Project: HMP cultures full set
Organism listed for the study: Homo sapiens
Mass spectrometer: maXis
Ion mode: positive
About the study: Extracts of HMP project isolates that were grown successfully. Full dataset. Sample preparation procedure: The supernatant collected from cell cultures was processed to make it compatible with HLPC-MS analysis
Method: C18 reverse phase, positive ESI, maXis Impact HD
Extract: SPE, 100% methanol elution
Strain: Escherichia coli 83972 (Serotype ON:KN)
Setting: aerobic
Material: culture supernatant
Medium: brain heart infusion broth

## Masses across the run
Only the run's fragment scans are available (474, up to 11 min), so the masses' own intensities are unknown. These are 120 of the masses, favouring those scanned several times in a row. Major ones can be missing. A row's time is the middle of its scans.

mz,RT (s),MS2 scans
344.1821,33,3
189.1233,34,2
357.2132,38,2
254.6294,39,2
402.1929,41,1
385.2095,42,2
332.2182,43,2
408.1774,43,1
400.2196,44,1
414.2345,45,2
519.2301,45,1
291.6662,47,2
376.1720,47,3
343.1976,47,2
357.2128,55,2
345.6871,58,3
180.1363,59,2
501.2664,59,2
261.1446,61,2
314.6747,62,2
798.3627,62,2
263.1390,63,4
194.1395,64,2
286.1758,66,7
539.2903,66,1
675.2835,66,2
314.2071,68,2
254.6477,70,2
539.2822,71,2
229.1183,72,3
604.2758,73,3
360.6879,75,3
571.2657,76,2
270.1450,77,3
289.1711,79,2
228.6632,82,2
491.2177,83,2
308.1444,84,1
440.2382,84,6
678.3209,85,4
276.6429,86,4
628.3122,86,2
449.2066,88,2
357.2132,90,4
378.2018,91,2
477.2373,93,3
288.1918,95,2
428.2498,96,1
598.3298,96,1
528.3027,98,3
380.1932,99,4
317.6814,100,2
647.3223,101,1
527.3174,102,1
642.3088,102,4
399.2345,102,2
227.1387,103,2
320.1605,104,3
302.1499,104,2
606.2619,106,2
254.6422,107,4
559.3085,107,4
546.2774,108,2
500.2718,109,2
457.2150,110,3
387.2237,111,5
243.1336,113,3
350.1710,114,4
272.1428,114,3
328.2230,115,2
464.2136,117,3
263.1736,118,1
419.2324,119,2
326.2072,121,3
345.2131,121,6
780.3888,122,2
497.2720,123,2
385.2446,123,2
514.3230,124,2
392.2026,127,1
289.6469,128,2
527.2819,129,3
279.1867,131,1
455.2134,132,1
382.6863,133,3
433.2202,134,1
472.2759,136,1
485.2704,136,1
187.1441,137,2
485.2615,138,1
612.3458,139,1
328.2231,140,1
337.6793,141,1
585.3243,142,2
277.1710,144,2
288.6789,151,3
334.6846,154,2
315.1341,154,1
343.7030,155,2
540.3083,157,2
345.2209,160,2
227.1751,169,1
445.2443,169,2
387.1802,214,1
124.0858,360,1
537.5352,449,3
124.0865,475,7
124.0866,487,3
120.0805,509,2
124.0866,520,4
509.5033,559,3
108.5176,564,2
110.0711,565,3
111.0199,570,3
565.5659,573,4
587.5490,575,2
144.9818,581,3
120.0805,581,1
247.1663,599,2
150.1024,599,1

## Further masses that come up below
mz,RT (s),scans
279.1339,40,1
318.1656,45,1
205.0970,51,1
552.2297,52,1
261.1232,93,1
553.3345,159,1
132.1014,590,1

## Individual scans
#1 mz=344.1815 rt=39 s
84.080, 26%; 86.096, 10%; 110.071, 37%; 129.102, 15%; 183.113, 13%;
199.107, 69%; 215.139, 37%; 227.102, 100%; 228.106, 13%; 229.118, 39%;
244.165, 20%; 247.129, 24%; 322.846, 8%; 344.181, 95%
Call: [M+H]+ of C15H25N3O6; a weak lead is Pro-Glu-Val, CC(C)C(NC(=O)C(CCC(=O)O)NC(=O)C1CCCN1)C(=O)O or something close to it. Confidence 0.61. Class: Carboxylic acids and derivatives.
Fragment ions:
- 344.181: precursor
- 247.129: C10H19N2O5+
- 244.165: C11H22N3O3+
- 229.118: C10H17N2O4+
- 227.102: C10H15N2O4+
- 215.139: C10H19N2O3+
- 199.107: C9H15N2O3+
- 183.113: C9H15N2O2+
- 110.071: C5H8N3+
- 86.096: C5H12N+
- 84.080: C5H10N+

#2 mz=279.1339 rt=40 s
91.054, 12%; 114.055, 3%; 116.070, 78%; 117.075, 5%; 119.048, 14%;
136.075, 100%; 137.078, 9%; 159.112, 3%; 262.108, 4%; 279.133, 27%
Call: Neutral formula C14H18N2O4 ([M+H]+); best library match tyrosyl-proline, SMILES NC(Cc1ccc(O)cc1)C(=O)N1CCCC1C(=O)O. (Organic acids and derivatives > Carboxylic acids and derivatives).
Fragment ions:
- 279.133: precursor
- 262.108: C14H16NO4+
- 136.075: C8H10NO+ tyrosine immonium
- 119.048: C8H7O+
- 116.070: C5H10NO2+ from *N1CCCC1C(=O)O
- 114.055: C5H8NO2+ from *N1CCCC1C(=O)O
- 91.054: C7H7+ benzyl/tropylium

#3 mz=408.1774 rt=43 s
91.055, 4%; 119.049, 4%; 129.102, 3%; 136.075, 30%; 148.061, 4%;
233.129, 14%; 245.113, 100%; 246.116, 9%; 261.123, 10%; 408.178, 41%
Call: Likely Tyr-Pro-Glu, NC(Cc1ccc(O)cc1)C(=O)N1CCCC1C(=O)NC(CCC(=O)O)C(=O)O or a close isomer (C19H25N3O7, [M+H]+). Confidence 0.76. Class: Polypeptides.
Fragment ions:
- 408.178: precursor
- 261.123: C14H17N2O3+
- 245.113: C10H17N2O5+
- 233.129: C13H17N2O2+
- 136.075: C8H10NO+
- 91.055: C7H7+

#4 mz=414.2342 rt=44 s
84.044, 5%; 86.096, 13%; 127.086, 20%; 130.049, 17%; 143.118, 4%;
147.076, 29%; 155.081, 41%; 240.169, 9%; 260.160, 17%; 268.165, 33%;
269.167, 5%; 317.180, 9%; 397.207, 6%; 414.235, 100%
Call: [M+H]+ of C18H31N5O6; a weak lead is CC(C)CC(NC(=O)CNC(=O)C1CCCN1)C(=O)NC(CCC(N)=O)C(=O)O or something close to it. Confidence 0.51. Class: Polypeptides.
Structure candidates for C18H31N5O6 [M+H]+, most likely first:
- CC(C)CC(NC(=O)CNC(=O)C1CCCN1)C(=O)NC(CCC(N)=O)C(=O)O: 0.23
- CCC(C)C(NC(=O)CNC(=O)C1CCCN1)C(=O)NC(CCC(N)=O)C(=O)O (in silico): 0.04
- something else: 0.73
Fragment ions:
- 414.235: precursor
- 397.207: C18H29N4O6+
- 317.180: C13H25N4O5+
- 268.165: C13H22N3O3+
- 260.160: C11H22N3O4+
- 240.169: C12H22N3O2+
- 155.081: C7H11N2O2+
- 147.076: C5H11N2O3+
- 143.118: C7H15N2O+
- 130.049: C5H8NO3+
- 127.086: C6H11N2O+
- 86.096: C5H12N+
- 84.044: C4H6NO+

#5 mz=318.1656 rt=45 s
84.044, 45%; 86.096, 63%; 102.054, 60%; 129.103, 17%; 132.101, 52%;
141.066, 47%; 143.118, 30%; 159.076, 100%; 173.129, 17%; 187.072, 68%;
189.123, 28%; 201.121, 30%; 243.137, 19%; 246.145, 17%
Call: [M+H]+ of C13H23N3O6; a weak lead is Gly-Glu-Leu, CC(C)CC(NC(=O)C(CCC(=O)O)NC(=O)CN)C(=O)O or something close to it. Confidence 0.50. Class: Carboxylic acids and derivatives.
Structure candidates for C13H23N3O6 [M+H]+, most likely first:
- Gly-Glu-Leu, CC(C)CC(NC(=O)C(CCC(=O)O)NC(=O)CN)C(=O)O: 0.33
- Gly-Glu-Ile, CCC(C)C(NC(=O)C(CCC(=O)O)NC(=O)CN)C(=O)O: 0.09
- something else: 0.58
Fragment ions:
- 246.145: C10H20N3O4+
- 201.121: C9H17N2O3+
- 189.123: C8H17N2O3+
- 187.072: C10H9N3O+•
- 173.129: C8H17N2O2+
- 159.076: C6H11N2O3+
- 143.118: C7H15N2O+
- 141.066: C6H9N2O2+
- 132.101: C6H14NO2+
- 102.054: C4H8NO2+
- 86.096: C5H12N+
- 84.044: C4H6NO+

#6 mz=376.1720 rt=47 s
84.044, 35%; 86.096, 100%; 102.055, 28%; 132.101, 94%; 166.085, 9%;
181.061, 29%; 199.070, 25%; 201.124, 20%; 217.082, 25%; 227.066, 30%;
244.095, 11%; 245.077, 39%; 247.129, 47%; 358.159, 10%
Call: [M+H]+ of C15H25N3O8; a weak lead is Glu-Asp-Ile, CCC(C)C(NC(=O)C(CC(=O)O)NC(=O)C(N)CCC(=O)O)C(=O)O or something close to it. Confidence 0.52. Class: Polypeptides.
Structure candidates for C15H25N3O8 [M+H]+, most likely first:
- Glu-Asp-Ile, CCC(C)C(NC(=O)C(CC(=O)O)NC(=O)C(N)CCC(=O)O)C(=O)O: 0.28
- Glu-Asp-Leu, CC(C)CC(NC(=O)C(CC(=O)O)NC(=O)C(N)CCC(=O)O)C(=O)O: 0.05
- something else: 0.67
Fragment ions:
- 358.159: C15H24N3O7+
- 247.129: C10H19N2O5+
- 245.077: C9H13N2O6+
- 244.095: C14H14NO3+
- 227.066: C9H11N2O5+
- 217.082: C8H13N2O5+
- 201.124: C9H17N2O3+
- 199.070: C8H11N2O4+
- 181.061: C8H9N2O3+
- 166.085: C9H12NO2+
- 132.101: C6H14NO2+
- 102.055: C4H8NO2+
- 86.096: C5H12N+
- 84.044: C4H6NO+

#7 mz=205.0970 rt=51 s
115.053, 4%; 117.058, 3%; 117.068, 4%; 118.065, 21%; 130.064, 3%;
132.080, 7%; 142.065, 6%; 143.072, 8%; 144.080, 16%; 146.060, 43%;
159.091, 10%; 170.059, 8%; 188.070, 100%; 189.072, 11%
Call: Neutral formula C11H12N2O2 ([M+H]+); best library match Tryptophan, SMILES NC(Cc1c[nH]c2ccccc12)C(=O)O. Belongs to Organoheterocyclic compounds / Indoles and derivatives.
Fragment ions:
- 188.070: C11H10NO2+
- 170.059: C11H8NO+
- 159.091: C10H11N2+ tryptophan immonium
- 146.060: C9H8NO+
- 144.080: C10H10N+
- 142.065: C10H8N+
- 132.080: C9H10N+ from *Cc1c[nH]c2ccccc12
- 130.064: C9H8N+ indolylmethyl (quinolinium)
- 118.065: C8H8N+ from *c1c[nH]c2ccccc12
- 117.068: C9H9+
- 115.053: C9H7+

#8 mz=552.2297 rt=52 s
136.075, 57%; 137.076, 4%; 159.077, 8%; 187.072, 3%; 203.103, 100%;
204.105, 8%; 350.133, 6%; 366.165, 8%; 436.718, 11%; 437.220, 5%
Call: [M+H]+ of C24H33N5O10; a weak lead is CC(NC(=O)C(N)CC(=O)O)C(=O)NC(Cc1ccc(O)cc1)C(=O)N1CCCC1C(=O)NC(CO)C(=O)O or something close to it. Confidence 0.54. Class: Polypeptides.
Fragment ions:
- 366.165: C17H24N3O6+
- 350.133: C16H20N3O6+
- 203.103: C8H15N2O4+
- 159.077: C6H11N2O3+
- 136.075: C8H10NO+

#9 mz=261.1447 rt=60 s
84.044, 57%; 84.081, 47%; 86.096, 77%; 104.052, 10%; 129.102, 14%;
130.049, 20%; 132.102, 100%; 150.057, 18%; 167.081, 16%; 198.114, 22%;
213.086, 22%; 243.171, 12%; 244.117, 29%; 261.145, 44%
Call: C11H20N2O5, [M+H]+: gamma-Glutamylleucine or an isomer (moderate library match). CC(C)CC(NC(=O)CCC(N)C(=O)O)C(=O)O. Belongs to Organic acids and derivatives / Carboxylic acids and derivatives.
Fragment ions:
- 261.145: precursor
- 244.117: C11H18NO5+
- 132.102: C6H14NO2+
- 130.049: C5H8NO3+
- 86.096: C5H12N+
- 84.044: C4H6NO+

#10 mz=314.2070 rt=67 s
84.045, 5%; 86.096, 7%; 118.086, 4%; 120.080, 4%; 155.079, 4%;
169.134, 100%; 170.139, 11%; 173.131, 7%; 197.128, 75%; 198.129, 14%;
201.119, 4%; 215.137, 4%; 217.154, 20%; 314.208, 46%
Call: Likely Pro-Val-Val, CC(C)C(NC(=O)C(NC(=O)C1CCCN1)C(C)C)C(=O)O or a close isomer (C15H27N3O4, [M+H]+). Confidence 0.77. Class: Polypeptides.
Fragment ions:
- 314.208: precursor
- 217.154: C10H21N2O3+
- 197.128: C10H17N2O2+
- 173.131: C13H17+
- 169.134: C9H17N2O+
- 120.080: C8H10N+
- 118.086: C5H12NO2+
- 86.096: C5H12N+
- 84.045: C4H6NO+

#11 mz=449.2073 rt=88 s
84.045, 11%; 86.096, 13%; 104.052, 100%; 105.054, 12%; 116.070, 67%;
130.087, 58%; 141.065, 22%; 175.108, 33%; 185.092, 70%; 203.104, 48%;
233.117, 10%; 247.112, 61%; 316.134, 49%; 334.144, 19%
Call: Likely CSCCC(NC(=O)C(NC(=O)C(N)C(C)O)C(C)O)C(=O)N1CCCC1C(=O)O or a close isomer (C18H32N4O7S, [M+H]+). Confidence 0.77. Class: Carboxylic acids and derivatives.
Fragment ions:
- 247.112: C10H19N2O3S+
- 233.117: C14H17O3+
- 203.104: C11H13N3O+•
- 185.092: C8H13N2O3+
- 175.108: C7H15N2O3+
- 141.065: C6H9N2O2+
- 130.087: C6H12NO2+
- 116.070: C5H10NO2+
- 104.052: C4H10NS+
- 86.096: C5H12N+
- 84.045: C4H6NO+

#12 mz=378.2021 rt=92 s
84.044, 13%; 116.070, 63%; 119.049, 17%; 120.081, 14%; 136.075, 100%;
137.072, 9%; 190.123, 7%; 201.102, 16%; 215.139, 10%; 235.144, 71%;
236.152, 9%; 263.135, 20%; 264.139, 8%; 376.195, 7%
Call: [M+H]+ of C19H27N3O5; a weak lead is Tyr-Val-Pro, CC(C)C(NC(=O)C(N)Cc1ccc(O)cc1)C(=O)N1CCCC1C(=O)O or something close to it. Confidence 0.66. Class: Carboxylic acids and derivatives.
Fragment ions:
- 235.144: C13H19N2O2+
- 215.139: C10H19N2O3+
- 201.102: C12H13N2O+
- 190.123: C12H16NO+
- 136.075: C8H10NO+
- 120.081: C8H10N+
- 119.049: C8H7O+
- 116.070: C5H10NO2+
- 84.044: C4H6NO+

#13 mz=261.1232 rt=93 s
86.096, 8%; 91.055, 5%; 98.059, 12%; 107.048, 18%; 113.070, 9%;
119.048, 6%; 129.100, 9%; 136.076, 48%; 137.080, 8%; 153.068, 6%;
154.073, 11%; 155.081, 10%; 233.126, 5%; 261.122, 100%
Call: Likely cyclo(tyrosyl-prolyl), O=C1NC(Cc2ccc(O)cc2)C(=O)N2CCCC12 or a close isomer (C14H16N2O3, [M+H]+). Confidence 0.80. Class: Carboxylic acids and derivatives.
Fragment ions:
- 261.122: precursor
- 155.081: C7H11N2O2+
- 154.073: C7H10N2O2+•
- 136.076: C8H10NO+
- 119.048: C8H7O+
- 113.070: C5H9N2O+
- 107.048: C7H7O+
- 98.059: C5H8NO+
- 91.055: C7H7+
- 86.096: C5H12N+

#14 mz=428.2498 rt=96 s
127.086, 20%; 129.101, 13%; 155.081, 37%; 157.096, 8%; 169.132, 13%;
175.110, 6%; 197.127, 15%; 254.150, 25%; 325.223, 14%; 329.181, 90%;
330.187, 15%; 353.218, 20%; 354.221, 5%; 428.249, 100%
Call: Likely CC(C)C(N)C(=O)N1CCCC1C(=O)NCC(=O)NC(C(=O)NCC(=O)O)C(C)C or a close isomer (C19H33N5O6, [M+H]+). Confidence 0.75. Class: Polypeptides.
Fragment ions:
- 428.249: precursor
- 353.218: C17H29N4O4+
- 329.181: C14H25N4O5+
- 325.223: C16H29N4O3+
- 254.150: C12H20N3O3+
- 157.096: C7H13N2O2+
- 155.081: C7H11N2O2+
- 127.086: C6H11N2O+

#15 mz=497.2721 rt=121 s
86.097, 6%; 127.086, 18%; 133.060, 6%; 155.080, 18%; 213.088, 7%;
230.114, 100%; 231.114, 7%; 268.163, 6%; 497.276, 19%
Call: [M+H]+ of C22H36N6O7; a weak lead is CCC(C)C(NC(=O)C1CCCN1C(=O)CN)C(=O)N1CCCC1C(=O)NC(CC(N)=O)C(=O)O or something close to it. Confidence 0.52. Class: Polypeptides.
Fragment ions:
- 497.276: precursor
- 230.114: C9H16N3O4+
- 213.088: C10H9N6+
- 155.080: C7H11N2O2+
- 133.060: C4H9N2O3+
- 127.086: C6H11N2O+
- 86.097: C5H12N+

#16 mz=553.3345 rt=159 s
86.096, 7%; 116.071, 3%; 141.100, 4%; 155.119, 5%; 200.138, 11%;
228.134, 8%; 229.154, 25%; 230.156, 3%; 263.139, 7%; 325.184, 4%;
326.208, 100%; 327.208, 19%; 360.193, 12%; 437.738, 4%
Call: [M+H]+ of C26H44N6O7; a weak lead is CCC(C)C(NC(=O)C(N)CC(N)=O)C(=O)N1CCCC1C(=O)N1CCCC1C(=O)NC(CC(C)C)C(=O)O or something close to it. Confidence 0.52. Class: Polypeptides.
Structure candidates for C26H44N6O7 [M+H]+, most likely first:
- CCC(C)C(NC(=O)C(N)CC(N)=O)C(=O)N1CCCC1C(=O)N1CCCC1C(=O)NC(CC(C)C)C(=O)O: 0.36
- CCC(C)C(NC(=O)C1CCCN1C(=O)C1CCCN1C(=O)C(NC(=O)C(N)CC(N)=O)C(C)CC)C(=O)O (in silico): 0.05
- CC(C)CC(NC(=O)C1CCCN1C(=O)C1CCCN1C(=O)C(NC(=O)C(N)CCC(N)=O)C(C)C)C(=O)O (in silico): 0.03
- something else: 0.56
Fragment ions:
- 326.208: C16H28N3O4+
- 263.139: C14H19N2O3+
- 229.154: C11H21N2O3+
- 228.134: C10H18N3O3+
- 200.138: C9H18N3O2+
- 86.096: C5H12N+

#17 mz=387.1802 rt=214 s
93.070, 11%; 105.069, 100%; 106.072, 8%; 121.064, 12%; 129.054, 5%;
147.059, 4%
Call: [M+H]+ of C22H26O6; best candidate, uncertain: Cc1ccc(C2OC3COC(c4ccc(C)cc4)OC3C(C(O)CO)O2)cc1. Confidence 0.51.
Structure candidates for C22H26O6 [M+H]+, most likely first:
- Cc1ccc(C2OC3COC(c4ccc(C)cc4)OC3C(C(O)CO)O2)cc1: 0.51
- Cc1ccc(C2OCC(C3OC(c4ccc(C)cc4)OC3C(O)CO)O2)cc1: 0.05
- Cc1ccc(C2OCC(C(O)C(O)C3COC(c4ccc(C)cc4)O3)O2)cc1: 0.04
- something else: 0.40
Fragment ions:
- 129.054: C6H9O3+
- 121.064: C8H9O+
- 105.069: C8H9+
- 93.070: C7H9+

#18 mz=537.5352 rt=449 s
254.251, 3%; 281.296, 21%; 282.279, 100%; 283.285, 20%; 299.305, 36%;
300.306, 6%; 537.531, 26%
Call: [M+H]+ of C34H68N2O2; a weak lead is N-[2-(hexadecanoylamino)ethyl]hexadecanamide, CCCCCCCCCCCCCCCC(=O)NCCNC(=O)CCCCCCCCCCCCCCC or something close to it. Confidence 0.67. Class: Fatty Acyls.
Fragment ions:
- 537.531: precursor
- 299.305: C18H39N2O+
- 282.279: C18H36NO+
- 281.296: C18H37N2+

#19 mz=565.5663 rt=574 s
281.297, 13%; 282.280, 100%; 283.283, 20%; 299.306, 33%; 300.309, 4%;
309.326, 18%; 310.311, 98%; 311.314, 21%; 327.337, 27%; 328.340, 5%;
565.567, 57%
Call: Likely N-[2-(hexadecanoylamino)ethyl]octadecanamide, CCCCCCCCCCCCCCCCCC(=O)NCCNC(=O)CCCCCCCCCCCCCCC or a close isomer (C36H72N2O2, [M+H]+). Confidence 0.73. Class: Fatty Acyls.
Fragment ions:
- 565.567: precursor
- 327.337: C20H43N2O+
- 310.311: C20H40NO+
- 309.326: C20H41N2+
- 299.306: C18H39N2O+
- 282.280: C18H36NO+

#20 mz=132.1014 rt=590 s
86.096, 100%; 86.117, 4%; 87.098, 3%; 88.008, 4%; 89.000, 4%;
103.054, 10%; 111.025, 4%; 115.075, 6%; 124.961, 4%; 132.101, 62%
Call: [M+H]+ of C6H13NO2; a weak lead is Leucine, CC(C)CC(N)C(=O)O or something close to it. Confidence 0.54. Class: Carboxylic acids and derivatives. A better scan would help confirm this.
Fragment ions:
- 132.101: precursor
- 115.075: C6H11O2+
- 86.096: C5H12N+

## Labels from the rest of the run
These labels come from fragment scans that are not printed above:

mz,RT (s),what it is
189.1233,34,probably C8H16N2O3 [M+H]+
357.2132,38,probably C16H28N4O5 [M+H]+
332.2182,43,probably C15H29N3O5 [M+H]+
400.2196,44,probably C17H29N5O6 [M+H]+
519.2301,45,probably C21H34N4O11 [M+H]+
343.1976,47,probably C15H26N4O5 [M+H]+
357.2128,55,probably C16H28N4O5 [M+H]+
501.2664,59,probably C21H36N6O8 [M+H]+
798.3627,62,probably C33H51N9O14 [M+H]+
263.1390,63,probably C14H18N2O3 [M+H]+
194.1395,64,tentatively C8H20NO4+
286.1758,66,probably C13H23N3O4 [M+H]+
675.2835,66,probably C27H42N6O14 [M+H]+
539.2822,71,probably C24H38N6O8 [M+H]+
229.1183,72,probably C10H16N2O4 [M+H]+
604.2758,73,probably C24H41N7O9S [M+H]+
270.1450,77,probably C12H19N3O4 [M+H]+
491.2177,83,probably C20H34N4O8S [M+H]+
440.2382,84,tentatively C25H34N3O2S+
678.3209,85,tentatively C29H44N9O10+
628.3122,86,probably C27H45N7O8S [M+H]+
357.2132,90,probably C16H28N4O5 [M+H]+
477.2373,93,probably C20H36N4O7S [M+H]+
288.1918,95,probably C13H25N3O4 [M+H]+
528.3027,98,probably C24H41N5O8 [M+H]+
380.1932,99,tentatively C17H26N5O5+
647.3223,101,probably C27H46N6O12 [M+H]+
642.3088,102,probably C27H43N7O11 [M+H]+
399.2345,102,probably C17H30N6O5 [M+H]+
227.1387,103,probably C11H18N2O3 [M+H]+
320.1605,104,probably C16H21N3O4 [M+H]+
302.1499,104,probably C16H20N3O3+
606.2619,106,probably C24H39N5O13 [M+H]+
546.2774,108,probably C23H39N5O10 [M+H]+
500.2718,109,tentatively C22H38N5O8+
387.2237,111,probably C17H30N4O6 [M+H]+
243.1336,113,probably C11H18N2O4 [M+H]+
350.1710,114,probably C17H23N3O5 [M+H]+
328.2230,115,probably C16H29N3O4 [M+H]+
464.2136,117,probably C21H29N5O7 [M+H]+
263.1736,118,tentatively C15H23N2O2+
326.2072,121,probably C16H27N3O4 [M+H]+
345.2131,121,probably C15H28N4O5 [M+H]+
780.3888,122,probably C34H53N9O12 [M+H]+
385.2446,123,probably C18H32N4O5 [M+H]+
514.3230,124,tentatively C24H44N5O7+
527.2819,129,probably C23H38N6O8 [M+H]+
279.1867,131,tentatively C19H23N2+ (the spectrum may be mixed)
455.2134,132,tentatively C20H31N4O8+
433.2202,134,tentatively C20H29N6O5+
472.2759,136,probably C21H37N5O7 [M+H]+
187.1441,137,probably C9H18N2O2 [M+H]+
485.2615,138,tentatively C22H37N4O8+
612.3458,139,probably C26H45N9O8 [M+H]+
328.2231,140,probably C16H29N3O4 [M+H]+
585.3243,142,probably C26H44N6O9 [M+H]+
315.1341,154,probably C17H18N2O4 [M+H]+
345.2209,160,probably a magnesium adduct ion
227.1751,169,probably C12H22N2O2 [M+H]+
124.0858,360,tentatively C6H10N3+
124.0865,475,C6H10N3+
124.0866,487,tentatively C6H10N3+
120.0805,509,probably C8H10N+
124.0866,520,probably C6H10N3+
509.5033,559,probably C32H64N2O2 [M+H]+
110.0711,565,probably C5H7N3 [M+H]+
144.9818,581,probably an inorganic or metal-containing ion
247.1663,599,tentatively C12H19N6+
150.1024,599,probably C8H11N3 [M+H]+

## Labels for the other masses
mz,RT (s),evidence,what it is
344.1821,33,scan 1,"tentatively Pro-Glu-Val or an isomer, C15H25N3O6 [M+H]+"
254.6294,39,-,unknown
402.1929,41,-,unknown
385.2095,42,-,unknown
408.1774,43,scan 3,"likely Tyr-Pro-Glu or an isomer, C19H25N3O7 [M+H]+"
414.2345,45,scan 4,"tentatively CC(C)CC(NC(=O)CNC(=O)C1CCCN1)C(=O)NC(CCC(N)=O)C(=O)O or an isomer, C18H31N5O6 [M+H]+"
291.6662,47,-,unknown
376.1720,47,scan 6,"tentatively Glu-Asp-Ile or an isomer, C15H25N3O8 [M+H]+"
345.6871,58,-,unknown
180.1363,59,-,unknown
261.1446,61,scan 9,"tentatively gamma-Glutamylleucine or an isomer, C11H20N2O5 [M+H]+"
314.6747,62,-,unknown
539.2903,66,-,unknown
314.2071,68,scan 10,"likely Pro-Val-Val or an isomer, C15H27N3O4 [M+H]+"
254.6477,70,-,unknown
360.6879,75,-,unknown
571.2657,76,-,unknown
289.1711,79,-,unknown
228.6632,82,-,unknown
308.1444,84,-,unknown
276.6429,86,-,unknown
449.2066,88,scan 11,"likely CSCCC(NC(=O)C(NC(=O)C(N)C(C)O)C(C)O)C(=O)N1CCCC1C(=O)O or an isomer, C18H32N4O7S [M+H]+"
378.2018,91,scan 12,"tentatively Tyr-Val-Pro or an isomer, C19H27N3O5 [M+H]+"
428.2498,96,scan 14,"likely CC(C)C(N)C(=O)N1CCCC1C(=O)NCC(=O)NC(C(=O)NCC(=O)O)C(C)C or an isomer, C19H33N5O6 [M+H]+"
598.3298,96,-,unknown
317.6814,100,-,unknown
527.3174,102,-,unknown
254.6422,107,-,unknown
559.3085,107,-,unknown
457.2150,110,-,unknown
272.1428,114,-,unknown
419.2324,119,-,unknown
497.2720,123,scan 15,"tentatively CCC(C)C(NC(=O)C1CCCN1C(=O)CN)C(=O)N1CCCC1C(=O)NC(CC(N)=O)C(=O)O or an isomer, C22H36N6O7 [M+H]+"
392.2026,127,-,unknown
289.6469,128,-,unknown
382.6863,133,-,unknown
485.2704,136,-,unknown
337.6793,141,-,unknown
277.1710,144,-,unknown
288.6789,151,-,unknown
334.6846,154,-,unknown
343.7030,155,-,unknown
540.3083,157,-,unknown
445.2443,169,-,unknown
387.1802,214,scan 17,"tentatively Cc1ccc(C2OC3COC(c4ccc(C)cc4)OC3C(C(O)CO)O2)cc1, C22H26O6 [M+H]+"
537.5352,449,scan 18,"tentatively N-[2-(hexadecanoylamino)ethyl]hexadecanamide or an isomer, C34H68N2O2 [M+H]+, usually a lab contaminant"
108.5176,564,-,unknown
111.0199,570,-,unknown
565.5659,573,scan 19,"likely N-[2-(hexadecanoylamino)ethyl]octadecanamide or an isomer, C36H72N2O2 [M+H]+, usually a lab contaminant"
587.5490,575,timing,"probably [M+Na]+ of the molecule that gives 565.5659 (likely N-[2-(hexadecanoylamino)ethyl]octadecanamide or an isomer), usually a lab contaminant"
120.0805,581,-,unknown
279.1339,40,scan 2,"putatively tyrosyl-proline, C14H18N2O4 [M+H]+"
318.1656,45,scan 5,"tentatively Gly-Glu-Leu or an isomer, C13H23N3O6 [M+H]+"
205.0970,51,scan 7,"putatively Tryptophan, C11H12N2O2 [M+H]+"
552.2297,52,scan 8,"tentatively CC(NC(=O)C(N)CC(=O)O)C(=O)NC(Cc1ccc(O)cc1)C(=O)N1CCCC1C(=O)NC(CO)C(=O)O or an isomer, C24H33N5O10 [M+H]+"
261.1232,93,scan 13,"likely cyclo(tyrosyl-prolyl) or an isomer, C14H16N2O3 [M+H]+"
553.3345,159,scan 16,"tentatively CCC(C)C(NC(=O)C(N)CC(N)=O)C(=O)N1CCCC1C(=O)N1CCCC1C(=O)NC(CC(C)C)C(=O)O or an isomer, C26H44N6O7 [M+H]+"
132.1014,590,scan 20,"tentatively Leucine or an isomer, C6H13NO2 [M+H]+"

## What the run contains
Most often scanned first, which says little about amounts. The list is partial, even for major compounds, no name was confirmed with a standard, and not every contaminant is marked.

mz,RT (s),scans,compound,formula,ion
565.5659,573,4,"likely N-[2-(hexadecanoylamino)ethyl]octadecanamide or an isomer, usually a lab contaminant",C36H72N2O2,[M+H]+
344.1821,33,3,tentatively Pro-Glu-Val or an isomer,C15H25N3O6,[M+H]+
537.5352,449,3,"tentatively N-[2-(hexadecanoylamino)ethyl]hexadecanamide or an isomer, usually a lab contaminant",C34H68N2O2,[M+H]+
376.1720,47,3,tentatively Glu-Asp-Ile or an isomer,C15H25N3O8,[M+H]+
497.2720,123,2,tentatively CCC(C)C(NC(=O)C1CCCN1C(=O)CN)C(=O)N1CCCC1C(=O)NC(CC(N)=O)C(=O)O or an isomer,C22H36N6O7,[M+H]+
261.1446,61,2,tentatively gamma-Glutamylleucine or an isomer,C11H20N2O5,[M+H]+
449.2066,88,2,likely CSCCC(NC(=O)C(NC(=O)C(N)C(C)O)C(C)O)C(=O)N1CCCC1C(=O)O or an isomer,C18H32N4O7S,[M+H]+
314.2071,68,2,likely Pro-Val-Val or an isomer,C15H27N3O4,[M+H]+
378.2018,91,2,tentatively Tyr-Val-Pro or an isomer,C19H27N3O5,[M+H]+
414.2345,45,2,tentatively CC(C)CC(NC(=O)CNC(=O)C1CCCN1)C(=O)NC(CCC(N)=O)C(=O)O or an isomer,C18H31N5O6,[M+H]+
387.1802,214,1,tentatively Cc1ccc(C2OC3COC(c4ccc(C)cc4)OC3C(C(O)CO)O2)cc1,C22H26O6,[M+H]+
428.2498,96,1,likely CC(C)C(N)C(=O)N1CCCC1C(=O)NCC(=O)NC(C(=O)NCC(=O)O)C(C)C or an isomer,C19H33N5O6,[M+H]+
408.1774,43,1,likely Tyr-Pro-Glu or an isomer,C19H25N3O7,[M+H]+
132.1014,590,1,tentatively Leucine or an isomer,C6H13NO2,[M+H]+
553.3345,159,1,tentatively CCC(C)C(NC(=O)C(N)CC(N)=O)C(=O)N1CCCC1C(=O)N1CCCC1C(=O)NC(CC(C)C)C(=O)O or an isomer,C26H44N6O7,[M+H]+
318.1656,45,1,tentatively Gly-Glu-Leu or an isomer,C13H23N3O6,[M+H]+
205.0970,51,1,putatively Tryptophan,C11H12N2O2,[M+H]+
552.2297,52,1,tentatively CC(NC(=O)C(N)CC(=O)O)C(=O)NC(Cc1ccc(O)cc1)C(=O)N1CCCC1C(=O)NC(CO)C(=O)O or an isomer,C24H33N5O10,[M+H]+
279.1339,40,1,putatively tyrosyl-proline,C14H18N2O4,[M+H]+
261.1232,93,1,likely cyclo(tyrosyl-prolyl) or an isomer,C14H16N2O3,[M+H]+